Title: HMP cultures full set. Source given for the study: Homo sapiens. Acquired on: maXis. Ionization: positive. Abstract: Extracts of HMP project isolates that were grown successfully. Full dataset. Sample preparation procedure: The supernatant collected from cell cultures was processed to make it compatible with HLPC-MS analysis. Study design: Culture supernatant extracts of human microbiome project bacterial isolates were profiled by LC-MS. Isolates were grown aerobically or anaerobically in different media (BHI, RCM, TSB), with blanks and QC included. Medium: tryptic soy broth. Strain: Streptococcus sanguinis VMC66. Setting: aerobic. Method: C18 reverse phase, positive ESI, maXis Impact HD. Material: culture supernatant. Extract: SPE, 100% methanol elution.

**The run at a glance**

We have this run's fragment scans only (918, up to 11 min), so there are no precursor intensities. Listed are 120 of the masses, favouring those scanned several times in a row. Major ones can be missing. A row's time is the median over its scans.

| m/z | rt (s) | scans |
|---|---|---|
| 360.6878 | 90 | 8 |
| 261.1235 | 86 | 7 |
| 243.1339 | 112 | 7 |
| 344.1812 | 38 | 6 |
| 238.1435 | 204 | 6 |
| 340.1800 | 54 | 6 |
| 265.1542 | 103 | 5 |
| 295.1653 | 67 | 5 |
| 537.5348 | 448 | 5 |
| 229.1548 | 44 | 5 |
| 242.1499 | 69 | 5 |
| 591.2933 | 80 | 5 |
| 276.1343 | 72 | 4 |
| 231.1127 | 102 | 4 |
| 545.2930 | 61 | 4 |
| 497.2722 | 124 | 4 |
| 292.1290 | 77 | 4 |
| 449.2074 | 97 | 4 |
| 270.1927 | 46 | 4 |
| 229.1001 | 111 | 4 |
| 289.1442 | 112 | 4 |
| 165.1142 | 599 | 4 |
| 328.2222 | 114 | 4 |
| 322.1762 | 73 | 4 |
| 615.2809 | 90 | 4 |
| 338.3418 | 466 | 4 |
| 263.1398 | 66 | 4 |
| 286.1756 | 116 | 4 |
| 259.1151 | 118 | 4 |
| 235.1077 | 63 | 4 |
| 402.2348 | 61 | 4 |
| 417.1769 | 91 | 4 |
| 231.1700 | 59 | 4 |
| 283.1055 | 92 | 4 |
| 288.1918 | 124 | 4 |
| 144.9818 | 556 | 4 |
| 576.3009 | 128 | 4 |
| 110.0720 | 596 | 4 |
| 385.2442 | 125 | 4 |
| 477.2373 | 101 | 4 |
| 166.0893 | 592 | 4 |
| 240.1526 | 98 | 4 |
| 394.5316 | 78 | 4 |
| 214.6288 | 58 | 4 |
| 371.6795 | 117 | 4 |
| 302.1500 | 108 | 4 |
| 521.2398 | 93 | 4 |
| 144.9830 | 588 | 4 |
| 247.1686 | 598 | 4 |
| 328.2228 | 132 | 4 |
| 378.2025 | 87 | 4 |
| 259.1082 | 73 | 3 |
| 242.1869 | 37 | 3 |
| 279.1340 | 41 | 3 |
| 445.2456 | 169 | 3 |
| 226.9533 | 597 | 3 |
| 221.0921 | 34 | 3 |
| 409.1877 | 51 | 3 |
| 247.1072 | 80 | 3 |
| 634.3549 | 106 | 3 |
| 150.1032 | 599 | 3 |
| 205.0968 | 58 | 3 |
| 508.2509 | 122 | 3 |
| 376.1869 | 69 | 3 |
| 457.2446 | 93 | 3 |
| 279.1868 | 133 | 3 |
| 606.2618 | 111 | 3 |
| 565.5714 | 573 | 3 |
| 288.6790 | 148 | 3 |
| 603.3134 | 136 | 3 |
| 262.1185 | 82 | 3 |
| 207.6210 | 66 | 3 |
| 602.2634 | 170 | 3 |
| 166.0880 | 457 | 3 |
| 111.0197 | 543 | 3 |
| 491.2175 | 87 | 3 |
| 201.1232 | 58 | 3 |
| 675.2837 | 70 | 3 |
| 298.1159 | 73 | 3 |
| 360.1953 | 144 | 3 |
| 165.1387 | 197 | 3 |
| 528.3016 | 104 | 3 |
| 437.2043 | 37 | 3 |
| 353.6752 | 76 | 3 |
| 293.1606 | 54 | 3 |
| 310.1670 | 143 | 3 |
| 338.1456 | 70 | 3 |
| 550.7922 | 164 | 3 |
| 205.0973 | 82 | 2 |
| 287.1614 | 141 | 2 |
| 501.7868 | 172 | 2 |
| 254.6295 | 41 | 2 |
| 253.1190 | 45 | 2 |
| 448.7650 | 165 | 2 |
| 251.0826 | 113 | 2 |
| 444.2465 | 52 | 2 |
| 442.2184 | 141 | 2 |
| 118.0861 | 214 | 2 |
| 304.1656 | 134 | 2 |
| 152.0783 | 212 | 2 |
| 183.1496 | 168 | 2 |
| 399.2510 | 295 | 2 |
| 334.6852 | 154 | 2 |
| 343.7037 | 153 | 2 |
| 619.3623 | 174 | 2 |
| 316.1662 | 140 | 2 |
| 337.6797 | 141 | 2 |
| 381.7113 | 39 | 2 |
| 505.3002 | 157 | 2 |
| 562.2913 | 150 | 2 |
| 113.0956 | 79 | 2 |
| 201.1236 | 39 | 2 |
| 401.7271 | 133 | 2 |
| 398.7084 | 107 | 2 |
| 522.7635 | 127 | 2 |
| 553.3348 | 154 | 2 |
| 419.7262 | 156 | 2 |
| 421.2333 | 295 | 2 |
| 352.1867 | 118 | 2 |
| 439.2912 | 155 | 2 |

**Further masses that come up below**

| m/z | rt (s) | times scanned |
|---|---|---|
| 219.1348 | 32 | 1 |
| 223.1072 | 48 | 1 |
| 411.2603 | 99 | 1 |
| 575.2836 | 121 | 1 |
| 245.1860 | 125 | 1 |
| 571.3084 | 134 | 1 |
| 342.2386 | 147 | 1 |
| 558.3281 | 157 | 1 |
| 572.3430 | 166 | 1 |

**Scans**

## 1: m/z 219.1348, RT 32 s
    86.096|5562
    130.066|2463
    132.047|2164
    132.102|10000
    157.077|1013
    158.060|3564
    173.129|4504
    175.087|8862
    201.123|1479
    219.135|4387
Tentatively Serylleucine, CC(C)CC(NC(=O)C(N)CO)C(=O)O or a related isomer (C9H18N2O4, [M+H]+). Confidence 0.53. Class: Carboxylic acids and derivatives. A better scan would help confirm this.
Annotated peaks: 86.096 C5H12N+; 132.102 C6H14NO2+ (C3H5NO2 lost); 173.129 C8H17N2O2+ (CH2O2 lost); 201.123 C9H17N2O3+ (H2O lost); 219.135 precursor

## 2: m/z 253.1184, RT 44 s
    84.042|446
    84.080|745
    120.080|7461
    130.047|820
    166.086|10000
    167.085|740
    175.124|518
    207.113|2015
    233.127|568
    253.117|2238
Formula C12H16N2O4, ion [M+H]+. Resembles Ser-phe (c1ccccc1CC(NC(=O)C(N)CO)C(=O)O) but not peak for peak; possibly an isomer. Belongs to Organic acids and derivatives > Carboxylic acids and derivatives.
Annotated peaks: 84.080 C5H10N+; 120.080 C8H10N+; 166.086 C9H12NO2+ (C3H5NO2 lost); 207.113 C11H15N2O2+ (CH2O2 lost); 253.117 precursor

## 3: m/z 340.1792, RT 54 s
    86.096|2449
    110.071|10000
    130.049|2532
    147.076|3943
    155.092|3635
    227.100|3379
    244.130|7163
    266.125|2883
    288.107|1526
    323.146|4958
Tentatively Alogliptin, Cn1c(=O)cc(N2CCCC(N)C2)n(Cc2ccccc2C#N)c1=O or a related isomer (C18H21N5O2, [M+H]+). A better scan would help confirm this. Confidence 0.58.
Chance of each structure for C18H21N5O2 [M+H]+: Alogliptin, Cn1c(=O)cc(N2CCCC(N)C2)n(Cc2ccccc2C#N)c1=O: 0.33; none of these: 0.67
Annotated peaks: 86.096 C5H12N+; 110.071 C5H8N3+; 155.092 C6H11N4O+; 244.130 C13H16N4O+•

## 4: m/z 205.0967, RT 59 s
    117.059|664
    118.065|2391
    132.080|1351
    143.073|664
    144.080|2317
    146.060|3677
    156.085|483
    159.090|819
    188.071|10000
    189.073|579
Neutral formula C11H12N2O2 ([M+H]+); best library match Tryptophan, SMILES NC(Cc1c[nH]c2ccccc12)C(=O)O. Class: Organoheterocyclic compounds / Indoles and derivatives.
Annotated peaks: 118.065 C8H8N+ (*c1c[nH]c2ccccc12); 132.080 C9H10N+ (*Cc1c[nH]c2ccccc12); 144.080 C10H10N+ (CH3NO2 lost); 146.060 C9H8NO+ (C2H5NO lost); 159.090 C10H11N2+ tryptophan immonium; 188.071 C11H10NO2+ (NH3 lost)

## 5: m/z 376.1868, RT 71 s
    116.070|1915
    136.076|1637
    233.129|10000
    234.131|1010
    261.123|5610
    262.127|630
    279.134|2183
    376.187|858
[M+H]+ of C19H25N3O5; probably Pro-Tyr-Pro, O=C(NC(Cc1ccc(O)cc1)C(=O)N1CCCC1C(=O)O)C1CCCN1 or a near isomer. Confidence 0.74.
Annotated peaks: 116.070 C5H10NO2+; 136.076 C8H10NO+; 233.129 C13H17N2O2+; 261.123 C14H17N2O3+; 279.134 C14H19N2O4+ (C5H7NO lost); 376.187 precursor

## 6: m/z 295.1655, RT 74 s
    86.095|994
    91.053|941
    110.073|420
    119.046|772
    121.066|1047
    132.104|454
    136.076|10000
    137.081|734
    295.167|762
[M+H]+ of C15H22N2O4. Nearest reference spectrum H-Tyr-Leu-OH, CC(C)CC(NC(=O)C(N)Cc1ccc(O)cc1)C(=O)O; the fit is partial, so an isomer is as likely. Alternative with the same formula: H-Tyr-Ile-OH (CCC(C)C(NC(=O)C(N)Cc1ccc(O)cc1)C(=O)O). (Carboxylic acids and derivatives).
Annotated peaks: 86.095 C5H12N+; 91.053 C7H7+; 136.076 C8H10NO+; 295.167 precursor

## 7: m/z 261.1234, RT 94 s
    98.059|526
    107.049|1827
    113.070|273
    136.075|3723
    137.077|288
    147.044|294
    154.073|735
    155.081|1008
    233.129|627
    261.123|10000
Level 3: C14H16N2O3 | [M+H]+ | cyclo(tyrosyl-prolyl) or isomer | O=C1C(Cc2ccc(O)cc2)N=C(O)C2CCCN12. Belongs to Carboxylic acids and derivatives.
Annotated peaks: 98.059 C5H8NO+; 107.049 C7H7O+; 113.070 C5H9N2O+; 136.075 C8H10NO+; 147.044 C9H7O2+; 154.073 C7H10N2O2+•; 155.081 C7H11N2O2+; 233.129 C13H17N2O2+ (CO lost); 261.123 precursor

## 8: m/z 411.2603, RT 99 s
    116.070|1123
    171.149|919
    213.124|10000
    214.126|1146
[M+H]+ of C20H34N4O5; probably CC(C)C(N)C(=O)NC(C(=O)N1CCCC1C(=O)N1CCCC1C(=O)O)C(C)C or a near isomer. Confidence 0.78. Class: Polypeptides.
Annotated peaks: 116.070 C5H10NO2+; 171.149 C9H19N2O+; 213.124 C10H17N2O3+

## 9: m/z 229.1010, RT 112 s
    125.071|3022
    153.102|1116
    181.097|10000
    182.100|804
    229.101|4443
Tentatively cyclo(methionylpropyl), CSCCC1NC(=O)C2CCCN2C1=O or a related isomer (C10H16N2O2S, [M+H]+). Confidence 0.60.
Annotated peaks: 125.071 C6H9N2O+; 153.102 C8H13N2O+ (C2H4OS lost); 181.097 C9H13N2O2+ (CH4S lost); 229.101 precursor

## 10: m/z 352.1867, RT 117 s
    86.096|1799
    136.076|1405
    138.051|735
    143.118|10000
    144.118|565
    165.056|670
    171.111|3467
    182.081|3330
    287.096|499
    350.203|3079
Tentatively Gly-Leu-Tyr, CC(C)CC(NC(=O)CN)C(=O)NC(Cc1ccc(O)cc1)C(=O)O or a related isomer (C17H25N3O5, [M+H]+). Confidence 0.51.
Chance of each structure for C17H25N3O5 [M+H]+: Gly-Leu-Tyr, CC(C)CC(NC(=O)CN)C(=O)NC(Cc1ccc(O)cc1)C(=O)O: 0.29; Gly-Ile-Tyr, CCC(C)C(NC(=O)CN)C(=O)NC(Cc1ccc(O)cc1)C(=O)O: 0.16; none of these: 0.55
Annotated peaks: 86.096 C5H12N+; 136.076 C8H10NO+; 143.118 C7H15N2O+; 182.081 C9H12NO3+

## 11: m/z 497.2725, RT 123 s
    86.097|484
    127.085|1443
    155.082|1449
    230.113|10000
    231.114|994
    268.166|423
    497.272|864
Tentatively CCC(C)C(NC(=O)C1CCCN1C(=O)CN)C(=O)N1CCCC1C(=O)NC(CC(N)=O)C(=O)O or a related isomer (C22H36N6O7, [M+H]+). Confidence 0.52. Class: Polypeptides.
Annotated peaks: 86.097 C5H12N+; 155.082 C7H11N2O2+; 230.113 C9H16N3O4+; 268.166 C13H22N3O3+; 497.272 precursor

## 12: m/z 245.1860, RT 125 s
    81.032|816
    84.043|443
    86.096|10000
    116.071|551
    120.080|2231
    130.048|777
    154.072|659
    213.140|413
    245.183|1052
Tentatively Leucylleucine, CC(C)CC(N)C(=O)NC(CC(C)C)C(=O)O or a related isomer (C12H24N2O3, [M+H]+). Confidence 0.59. Class: Carboxylic acids and derivatives. A better scan would help confirm this.
Chance of each structure for C12H24N2O3 [M+H]+: Leucylleucine, CC(C)CC(N)C(=O)NC(CC(C)C)C(=O)O: 0.14; H-Leu-Ile-OH, CCC(C)C(NC(=O)C(N)CC(C)C)C(=O)O: 0.05; H-Ile-Leu-OH, CCC(C)C(N)C(=O)NC(CC(C)C)C(=O)O: 0.03; none of these: 0.78
Annotated peaks: 86.096 C5H12N+; 116.071 C5H10NO2+; 120.080 C8H10N+; 245.183 precursor

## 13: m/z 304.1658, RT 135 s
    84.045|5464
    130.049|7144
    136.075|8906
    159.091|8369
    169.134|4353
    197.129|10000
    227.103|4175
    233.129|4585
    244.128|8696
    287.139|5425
Tentatively Val-trp, CC(C)C(N)C(=O)NC(Cc1c[nH]c2ccccc12)C(=O)O or a related isomer (C16H21N3O3, [M+H]+). Confidence 0.70. Class: Carboxylic acids and derivatives.
Chance of each structure for C16H21N3O3 [M+H]+: Val-trp, CC(C)C(N)C(=O)NC(Cc1c[nH]c2ccccc12)C(=O)O: 0.20; tryptophylvaline, CC(C)C(NC(=O)C(N)Cc1c[nH]c2ccccc12)C(=O)O: 0.17; none of these: 0.63
Annotated peaks: 84.045 C4H6NO+; 130.049 C5H8NO3+; 136.075 C8H10NO+; 159.091 C10H11N2+; 169.134 C9H17N2O+; 197.129 C10H17N2O2+; 227.103 C13H13N3O+•; 233.129 C13H17N2O2+ (C3H5NO lost); 287.139 C16H19N2O3+ (NH3 lost)

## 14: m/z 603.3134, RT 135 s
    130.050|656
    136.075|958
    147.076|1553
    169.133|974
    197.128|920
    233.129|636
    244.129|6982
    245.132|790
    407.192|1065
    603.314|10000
[M+H]+ of C29H42N6O8; probably CC(C)C(N)C(=O)N1CCCC1C(=O)NC(Cc1ccc(O)cc1)C(=O)N1CCCC1C(=O)NC(CCC(N)=O)C(=O)O or a near isomer. Confidence 0.77. Class: Polypeptides.
Annotated peaks: 130.050 C5H8NO3+; 136.075 C8H10NO+; 147.076 C5H11N2O3+; 169.133 C9H17N2O+; 197.128 C10H17N2O2+; 233.129 C13H17N2O2+; 244.129 C10H18N3O4+; 407.192 C19H27N4O6+; 603.314 precursor

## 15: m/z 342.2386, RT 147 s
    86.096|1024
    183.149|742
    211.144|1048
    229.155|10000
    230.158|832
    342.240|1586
Putatively diprotin A (C17H31N3O4, [M+H]+): CCC(C)C(N)C(=O)N1CCCC1C(=O)NC(C(=O)O)C(C)CC Regioisomers cannot be ruled out by MS2. Compound class: Organic acids and derivatives / Carboxylic acids and derivatives.
Annotated peaks: 86.096 C5H12N+; 183.149 C10H19N2O+; 211.144 C11H19N2O2+; 229.155 C11H21N2O3+; 342.240 precursor

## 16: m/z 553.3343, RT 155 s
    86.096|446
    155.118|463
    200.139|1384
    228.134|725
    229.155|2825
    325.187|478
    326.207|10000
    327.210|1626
Tentatively CCC(C)C(NC(=O)C(N)CC(N)=O)C(=O)N1CCCC1C(=O)N1CCCC1C(=O)NC(CC(C)C)C(=O)O or a related isomer (C26H44N6O7, [M+H]+). Confidence 0.53. Class: Polypeptides.
Annotated peaks: 86.096 C5H12N+; 155.118 C8H15N2O+; 200.139 C9H18N3O2+; 228.134 C10H18N3O3+; 229.155 C11H21N2O3+; 325.187 C15H25N4O4+; 326.207 C16H28N3O4+

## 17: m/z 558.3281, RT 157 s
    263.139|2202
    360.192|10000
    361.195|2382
[M+H]+ of C29H43N5O6; probably CC(C)C(N)C(=O)NC(C(=O)N1CCCC1C(=O)N1CCCC1C(=O)NC(Cc1ccccc1)C(=O)O)C(C)C or a near isomer. Confidence 0.78. Class: Polypeptides.
Annotated peaks: 263.139 C14H19N2O3+; 360.192 C19H26N3O4+

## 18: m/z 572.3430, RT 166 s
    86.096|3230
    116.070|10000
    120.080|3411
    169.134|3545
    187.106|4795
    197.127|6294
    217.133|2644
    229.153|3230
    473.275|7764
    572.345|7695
Tentatively CC(C)CC(NC(=O)C(Cc1ccccc1)NC(=O)C1CCCN1C(=O)C1CCCN1C(=O)C(N)C(C)C)C(=O)O or a related isomer (C30H45N5O6, [M+H]+). Confidence 0.51.
Chance of each structure for C30H45N5O6 [M+H]+: CC(C)CC(NC(=O)C(Cc1ccccc1)NC(=O)C1CCCN1C(=O)C1CCCN1C(=O)C(N)C(C)C)C(=O)O: 0.18; CCC(C)C(NC(=O)C(Cc1ccccc1)NC(=O)C1CCCN1C(=O)C1CCCN1C(=O)C(N)C(C)C)C(=O)O (in silico): 0.03; none of these: 0.79
Annotated peaks: 86.096 C5H12N+; 116.070 C5H10NO2+; 120.080 C8H10N+; 169.134 C9H17N2O+; 197.127 C10H17N2O2+; 217.133 C13H17N2O+; 229.153 C11H21N2O3+; 473.275 C25H37N4O5+ (C5H9NO lost); 572.345 precursor

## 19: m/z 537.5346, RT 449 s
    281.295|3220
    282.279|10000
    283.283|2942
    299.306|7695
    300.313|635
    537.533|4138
Tentatively N-[2-(hexadecanoylamino)ethyl]hexadecanamide, CCCCCCCCCCCCCCCC(=O)NCCNC(=O)CCCCCCCCCCCCCCC or a related isomer (C34H68N2O2, [M+H]+). Confidence 0.68. Class: Fatty Acyls.
Annotated peaks: 281.295 C18H37N2+; 282.279 C18H36NO+; 299.306 C18H39N2O+; 537.533 precursor

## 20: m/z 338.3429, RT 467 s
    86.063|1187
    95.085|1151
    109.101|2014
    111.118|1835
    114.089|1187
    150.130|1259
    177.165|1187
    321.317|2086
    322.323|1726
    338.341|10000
Likely the lipid FA 22:1 amide (C22H43NO, [M+H]+).

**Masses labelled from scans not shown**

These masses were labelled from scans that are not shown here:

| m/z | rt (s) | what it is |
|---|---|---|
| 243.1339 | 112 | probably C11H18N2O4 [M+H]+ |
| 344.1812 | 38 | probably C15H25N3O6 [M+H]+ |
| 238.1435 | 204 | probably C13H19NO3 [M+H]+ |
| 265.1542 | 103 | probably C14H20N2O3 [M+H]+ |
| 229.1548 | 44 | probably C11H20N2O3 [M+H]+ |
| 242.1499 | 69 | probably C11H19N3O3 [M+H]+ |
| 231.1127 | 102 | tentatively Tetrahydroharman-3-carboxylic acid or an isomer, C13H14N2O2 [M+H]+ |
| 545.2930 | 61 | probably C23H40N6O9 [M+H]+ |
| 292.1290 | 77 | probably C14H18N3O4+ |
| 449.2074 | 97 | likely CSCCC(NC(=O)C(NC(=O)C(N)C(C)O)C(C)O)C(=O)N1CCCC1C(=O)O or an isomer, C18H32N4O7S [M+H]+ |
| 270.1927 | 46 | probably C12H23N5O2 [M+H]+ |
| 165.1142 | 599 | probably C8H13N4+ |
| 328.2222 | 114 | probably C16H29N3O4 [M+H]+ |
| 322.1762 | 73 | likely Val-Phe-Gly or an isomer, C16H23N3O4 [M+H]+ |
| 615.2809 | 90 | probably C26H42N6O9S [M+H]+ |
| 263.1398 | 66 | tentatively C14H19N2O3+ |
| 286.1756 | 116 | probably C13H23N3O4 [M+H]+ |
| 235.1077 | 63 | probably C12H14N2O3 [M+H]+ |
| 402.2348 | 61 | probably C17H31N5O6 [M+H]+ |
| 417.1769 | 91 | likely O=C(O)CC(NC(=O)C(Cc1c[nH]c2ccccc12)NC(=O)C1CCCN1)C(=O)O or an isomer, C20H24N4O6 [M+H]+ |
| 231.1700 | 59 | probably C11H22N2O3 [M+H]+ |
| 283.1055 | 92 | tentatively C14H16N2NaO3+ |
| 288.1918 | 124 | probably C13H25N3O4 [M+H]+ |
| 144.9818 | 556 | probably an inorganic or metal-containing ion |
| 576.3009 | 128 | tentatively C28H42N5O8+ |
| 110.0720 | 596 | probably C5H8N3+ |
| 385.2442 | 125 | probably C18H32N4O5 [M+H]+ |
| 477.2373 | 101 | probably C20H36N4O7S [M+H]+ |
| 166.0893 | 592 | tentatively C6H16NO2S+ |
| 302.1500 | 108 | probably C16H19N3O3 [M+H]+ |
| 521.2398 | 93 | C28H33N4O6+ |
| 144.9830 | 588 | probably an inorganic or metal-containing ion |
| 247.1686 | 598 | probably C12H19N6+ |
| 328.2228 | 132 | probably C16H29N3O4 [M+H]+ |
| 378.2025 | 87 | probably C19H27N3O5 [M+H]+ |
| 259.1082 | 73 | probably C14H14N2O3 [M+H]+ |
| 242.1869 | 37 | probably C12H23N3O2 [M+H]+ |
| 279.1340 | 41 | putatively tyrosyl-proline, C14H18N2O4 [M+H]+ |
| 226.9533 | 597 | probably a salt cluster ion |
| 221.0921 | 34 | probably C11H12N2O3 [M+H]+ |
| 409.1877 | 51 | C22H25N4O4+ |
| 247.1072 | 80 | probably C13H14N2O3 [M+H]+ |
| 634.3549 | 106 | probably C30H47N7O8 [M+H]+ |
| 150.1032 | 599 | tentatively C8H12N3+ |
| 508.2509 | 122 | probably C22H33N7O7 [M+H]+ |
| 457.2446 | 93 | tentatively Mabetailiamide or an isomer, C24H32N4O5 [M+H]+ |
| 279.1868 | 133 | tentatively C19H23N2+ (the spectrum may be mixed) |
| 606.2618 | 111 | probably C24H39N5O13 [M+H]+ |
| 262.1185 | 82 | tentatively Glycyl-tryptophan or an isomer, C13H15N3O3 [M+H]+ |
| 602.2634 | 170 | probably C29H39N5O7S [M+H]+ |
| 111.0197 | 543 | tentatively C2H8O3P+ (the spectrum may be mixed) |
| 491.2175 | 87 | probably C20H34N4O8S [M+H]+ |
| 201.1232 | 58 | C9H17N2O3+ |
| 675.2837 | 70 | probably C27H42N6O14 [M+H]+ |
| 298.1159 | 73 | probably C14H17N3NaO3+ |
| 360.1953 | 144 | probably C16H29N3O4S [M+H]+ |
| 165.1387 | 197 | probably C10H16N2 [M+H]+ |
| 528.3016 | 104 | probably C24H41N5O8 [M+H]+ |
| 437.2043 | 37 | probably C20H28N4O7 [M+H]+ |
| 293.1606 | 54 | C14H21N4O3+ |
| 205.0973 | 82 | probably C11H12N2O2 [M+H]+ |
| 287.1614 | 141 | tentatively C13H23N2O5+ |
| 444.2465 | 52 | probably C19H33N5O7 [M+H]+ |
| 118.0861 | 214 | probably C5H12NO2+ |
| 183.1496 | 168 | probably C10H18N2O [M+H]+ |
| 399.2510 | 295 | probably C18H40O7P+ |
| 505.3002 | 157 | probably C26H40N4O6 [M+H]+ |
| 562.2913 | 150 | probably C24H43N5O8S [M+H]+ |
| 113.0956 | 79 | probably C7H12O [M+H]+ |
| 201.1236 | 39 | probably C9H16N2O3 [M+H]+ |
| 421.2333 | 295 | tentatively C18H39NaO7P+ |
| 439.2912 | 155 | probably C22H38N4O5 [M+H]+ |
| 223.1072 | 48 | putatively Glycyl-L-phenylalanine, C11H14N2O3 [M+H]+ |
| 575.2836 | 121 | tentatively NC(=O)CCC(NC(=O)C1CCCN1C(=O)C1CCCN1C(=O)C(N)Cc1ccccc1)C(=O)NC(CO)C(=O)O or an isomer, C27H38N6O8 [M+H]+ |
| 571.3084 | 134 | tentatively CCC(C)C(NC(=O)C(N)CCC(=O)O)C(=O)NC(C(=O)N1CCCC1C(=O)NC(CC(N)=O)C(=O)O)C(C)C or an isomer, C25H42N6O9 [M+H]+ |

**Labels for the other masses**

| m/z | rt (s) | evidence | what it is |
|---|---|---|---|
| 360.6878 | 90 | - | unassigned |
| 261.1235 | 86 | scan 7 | tentatively cyclo(tyrosyl-prolyl) or an isomer, C14H16N2O3 [M+H]+ |
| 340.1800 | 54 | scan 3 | tentatively Alogliptin or an isomer, C18H21N5O2 [M+H]+ |
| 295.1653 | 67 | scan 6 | tentatively H-Tyr-Leu-OH or an isomer, C15H22N2O4 [M+H]+ |
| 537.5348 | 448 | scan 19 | tentatively N-[2-(hexadecanoylamino)ethyl]hexadecanamide or an isomer, C34H68N2O2 [M+H]+, usually a lab contaminant |
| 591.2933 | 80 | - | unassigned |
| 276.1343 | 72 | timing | probably [M+NH4]+ of the molecule that gives 259.1082 (C14H14N2O3) |
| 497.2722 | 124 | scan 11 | tentatively CCC(C)C(NC(=O)C1CCCN1C(=O)CN)C(=O)N1CCCC1C(=O)NC(CC(N)=O)C(=O)O or an isomer, C22H36N6O7 [M+H]+ |
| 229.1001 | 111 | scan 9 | tentatively cyclo(methionylpropyl) or an isomer, C10H16N2O2S [M+H]+ |
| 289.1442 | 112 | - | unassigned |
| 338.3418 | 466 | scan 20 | likely FA 22:1 amide, C22H43NO [M+H]+, usually a lab contaminant |
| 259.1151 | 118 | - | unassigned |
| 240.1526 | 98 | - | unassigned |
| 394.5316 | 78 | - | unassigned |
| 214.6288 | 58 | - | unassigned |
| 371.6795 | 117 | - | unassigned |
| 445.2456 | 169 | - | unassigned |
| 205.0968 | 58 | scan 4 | putatively Tryptophan, C11H12N2O2 [M+H]+ |
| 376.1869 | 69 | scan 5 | likely Pro-Tyr-Pro or an isomer, C19H25N3O5 [M+H]+ |
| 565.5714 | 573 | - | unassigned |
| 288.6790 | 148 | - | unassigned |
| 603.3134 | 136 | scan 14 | likely CC(C)C(N)C(=O)N1CCCC1C(=O)NC(Cc1ccc(O)cc1)C(=O)N1CCCC1C(=O)NC(CCC(N)=O)C(=O)O or an isomer, C29H42N6O8 [M+H]+ |
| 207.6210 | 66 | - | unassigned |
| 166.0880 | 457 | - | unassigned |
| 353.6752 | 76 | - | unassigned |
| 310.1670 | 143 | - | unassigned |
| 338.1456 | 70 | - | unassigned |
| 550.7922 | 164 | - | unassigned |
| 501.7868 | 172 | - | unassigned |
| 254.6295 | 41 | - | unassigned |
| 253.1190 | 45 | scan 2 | tentatively Ser-phe or an isomer, C12H16N2O4 [M+H]+ |
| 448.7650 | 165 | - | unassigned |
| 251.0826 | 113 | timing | probably [M+Na]+ of the molecule that gives 229.1001 (tentatively cyclo(methionylpropyl) or an isomer) |
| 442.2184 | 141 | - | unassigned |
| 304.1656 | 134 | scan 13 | tentatively Val-trp or an isomer, C16H21N3O3 [M+H]+ |
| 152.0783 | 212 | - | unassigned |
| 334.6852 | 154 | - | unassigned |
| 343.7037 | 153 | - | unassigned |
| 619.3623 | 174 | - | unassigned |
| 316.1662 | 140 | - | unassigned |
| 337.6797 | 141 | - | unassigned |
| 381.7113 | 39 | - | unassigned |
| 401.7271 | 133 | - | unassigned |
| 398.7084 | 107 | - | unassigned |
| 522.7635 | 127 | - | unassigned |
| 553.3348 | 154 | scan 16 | tentatively CCC(C)C(NC(=O)C(N)CC(N)=O)C(=O)N1CCCC1C(=O)N1CCCC1C(=O)NC(CC(C)C)C(=O)O or an isomer, C26H44N6O7 [M+H]+ |
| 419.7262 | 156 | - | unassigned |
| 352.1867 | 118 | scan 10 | tentatively Gly-Leu-Tyr or an isomer, C17H25N3O5 [M+H]+ |
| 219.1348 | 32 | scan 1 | tentatively Serylleucine or an isomer, C9H18N2O4 [M+H]+ |
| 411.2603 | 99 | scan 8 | likely CC(C)C(N)C(=O)NC(C(=O)N1CCCC1C(=O)N1CCCC1C(=O)O)C(C)C or an isomer, C20H34N4O5 [M+H]+ |
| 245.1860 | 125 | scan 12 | tentatively Leucylleucine or an isomer, C12H24N2O3 [M+H]+ |
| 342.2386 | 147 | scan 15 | putatively diprotin A or an isomer, C17H31N3O4 [M+H]+ |
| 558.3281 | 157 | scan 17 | likely CC(C)C(N)C(=O)NC(C(=O)N1CCCC1C(=O)N1CCCC1C(=O)NC(Cc1ccccc1)C(=O)O)C(C)C or an isomer, C29H43N5O6 [M+H]+ |
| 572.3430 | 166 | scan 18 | tentatively CC(C)CC(NC(=O)C(Cc1ccccc1)NC(=O)C1CCCN1C(=O)C1CCCN1C(=O)C(N)C(C)C)C(=O)O or an isomer, C30H45N5O6 [M+H]+ |

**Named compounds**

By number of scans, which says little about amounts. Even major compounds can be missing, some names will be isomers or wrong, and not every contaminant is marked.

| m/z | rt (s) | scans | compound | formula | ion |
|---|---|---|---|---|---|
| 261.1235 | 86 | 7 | tentatively cyclo(tyrosyl-prolyl) or an isomer | C14H16N2O3 | [M+H]+ |
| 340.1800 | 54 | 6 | tentatively Alogliptin or an isomer | C18H21N5O2 | [M+H]+ |
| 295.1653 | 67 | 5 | tentatively H-Tyr-Leu-OH or an isomer | C15H22N2O4 | [M+H]+ |
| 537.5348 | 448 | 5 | tentatively N-[2-(hexadecanoylamino)ethyl]hexadecanamide or an isomer, usually a lab contaminant | C34H68N2O2 | [M+H]+ |
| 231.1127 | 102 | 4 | tentatively Tetrahydroharman-3-carboxylic acid or an isomer | C13H14N2O2 | [M+H]+ |
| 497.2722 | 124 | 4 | tentatively CCC(C)C(NC(=O)C1CCCN1C(=O)CN)C(=O)N1CCCC1C(=O)NC(CC(N)=O)C(=O)O or an isomer | C22H36N6O7 | [M+H]+ |
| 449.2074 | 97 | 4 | likely CSCCC(NC(=O)C(NC(=O)C(N)C(C)O)C(C)O)C(=O)N1CCCC1C(=O)O or an isomer | C18H32N4O7S | [M+H]+ |
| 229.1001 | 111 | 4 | tentatively cyclo(methionylpropyl) or an isomer | C10H16N2O2S | [M+H]+ |
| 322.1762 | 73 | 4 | likely Val-Phe-Gly or an isomer | C16H23N3O4 | [M+H]+ |
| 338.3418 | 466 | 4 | likely FA 22:1 amide, usually a lab contaminant | C22H43NO | [M+H]+ |
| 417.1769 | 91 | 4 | likely O=C(O)CC(NC(=O)C(Cc1c[nH]c2ccccc12)NC(=O)C1CCCN1)C(=O)O or an isomer | C20H24N4O6 | [M+H]+ |
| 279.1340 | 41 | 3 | putatively tyrosyl-proline | C14H18N2O4 | [M+H]+ |
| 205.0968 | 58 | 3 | putatively Tryptophan | C11H12N2O2 | [M+H]+ |
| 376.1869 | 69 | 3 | likely Pro-Tyr-Pro or an isomer | C19H25N3O5 | [M+H]+ |
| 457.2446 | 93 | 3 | tentatively Mabetailiamide or an isomer | C24H32N4O5 | [M+H]+ |
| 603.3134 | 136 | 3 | likely CC(C)C(N)C(=O)N1CCCC1C(=O)NC(Cc1ccc(O)cc1)C(=O)N1CCCC1C(=O)NC(CCC(N)=O)C(=O)O or an isomer | C29H42N6O8 | [M+H]+ |
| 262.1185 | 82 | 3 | tentatively Glycyl-tryptophan or an isomer | C13H15N3O3 | [M+H]+ |
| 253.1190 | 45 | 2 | tentatively Ser-phe or an isomer | C12H16N2O4 | [M+H]+ |
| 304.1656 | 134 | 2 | tentatively Val-trp or an isomer | C16H21N3O3 | [M+H]+ |
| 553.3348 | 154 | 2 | tentatively CCC(C)C(NC(=O)C(N)CC(N)=O)C(=O)N1CCCC1C(=O)N1CCCC1C(=O)NC(CC(C)C)C(=O)O or an isomer | C26H44N6O7 | [M+H]+ |
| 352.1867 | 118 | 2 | tentatively Gly-Leu-Tyr or an isomer | C17H25N3O5 | [M+H]+ |
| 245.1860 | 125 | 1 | tentatively Leucylleucine or an isomer | C12H24N2O3 | [M+H]+ |
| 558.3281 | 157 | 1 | likely CC(C)C(N)C(=O)NC(C(=O)N1CCCC1C(=O)N1CCCC1C(=O)NC(Cc1ccccc1)C(=O)O)C(C)C or an isomer | C29H43N5O6 | [M+H]+ |
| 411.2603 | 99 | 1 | likely CC(C)C(N)C(=O)NC(C(=O)N1CCCC1C(=O)N1CCCC1C(=O)O)C(C)C or an isomer | C20H34N4O5 | [M+H]+ |
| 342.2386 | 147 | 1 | putatively diprotin A or an isomer | C17H31N3O4 | [M+H]+ |
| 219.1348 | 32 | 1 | tentatively Serylleucine or an isomer | C9H18N2O4 | [M+H]+ |
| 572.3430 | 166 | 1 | tentatively CC(C)CC(NC(=O)C(Cc1ccccc1)NC(=O)C1CCCN1C(=O)C1CCCN1C(=O)C(N)C(C)C)C(=O)O or an isomer | C30H45N5O6 | [M+H]+ |
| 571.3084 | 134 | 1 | tentatively CCC(C)C(NC(=O)C(N)CCC(=O)O)C(=O)NC(C(=O)N1CCCC1C(=O)NC(CC(N)=O)C(=O)O)C(C)C or an isomer | C25H42N6O9 | [M+H]+ |
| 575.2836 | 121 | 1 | tentatively NC(=O)CCC(NC(=O)C1CCCN1C(=O)C1CCCN1C(=O)C(N)Cc1ccccc1)C(=O)NC(CO)C(=O)O or an isomer | C27H38N6O8 | [M+H]+ |
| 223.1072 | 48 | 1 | putatively Glycyl-L-phenylalanine | C11H14N2O3 | [M+H]+ |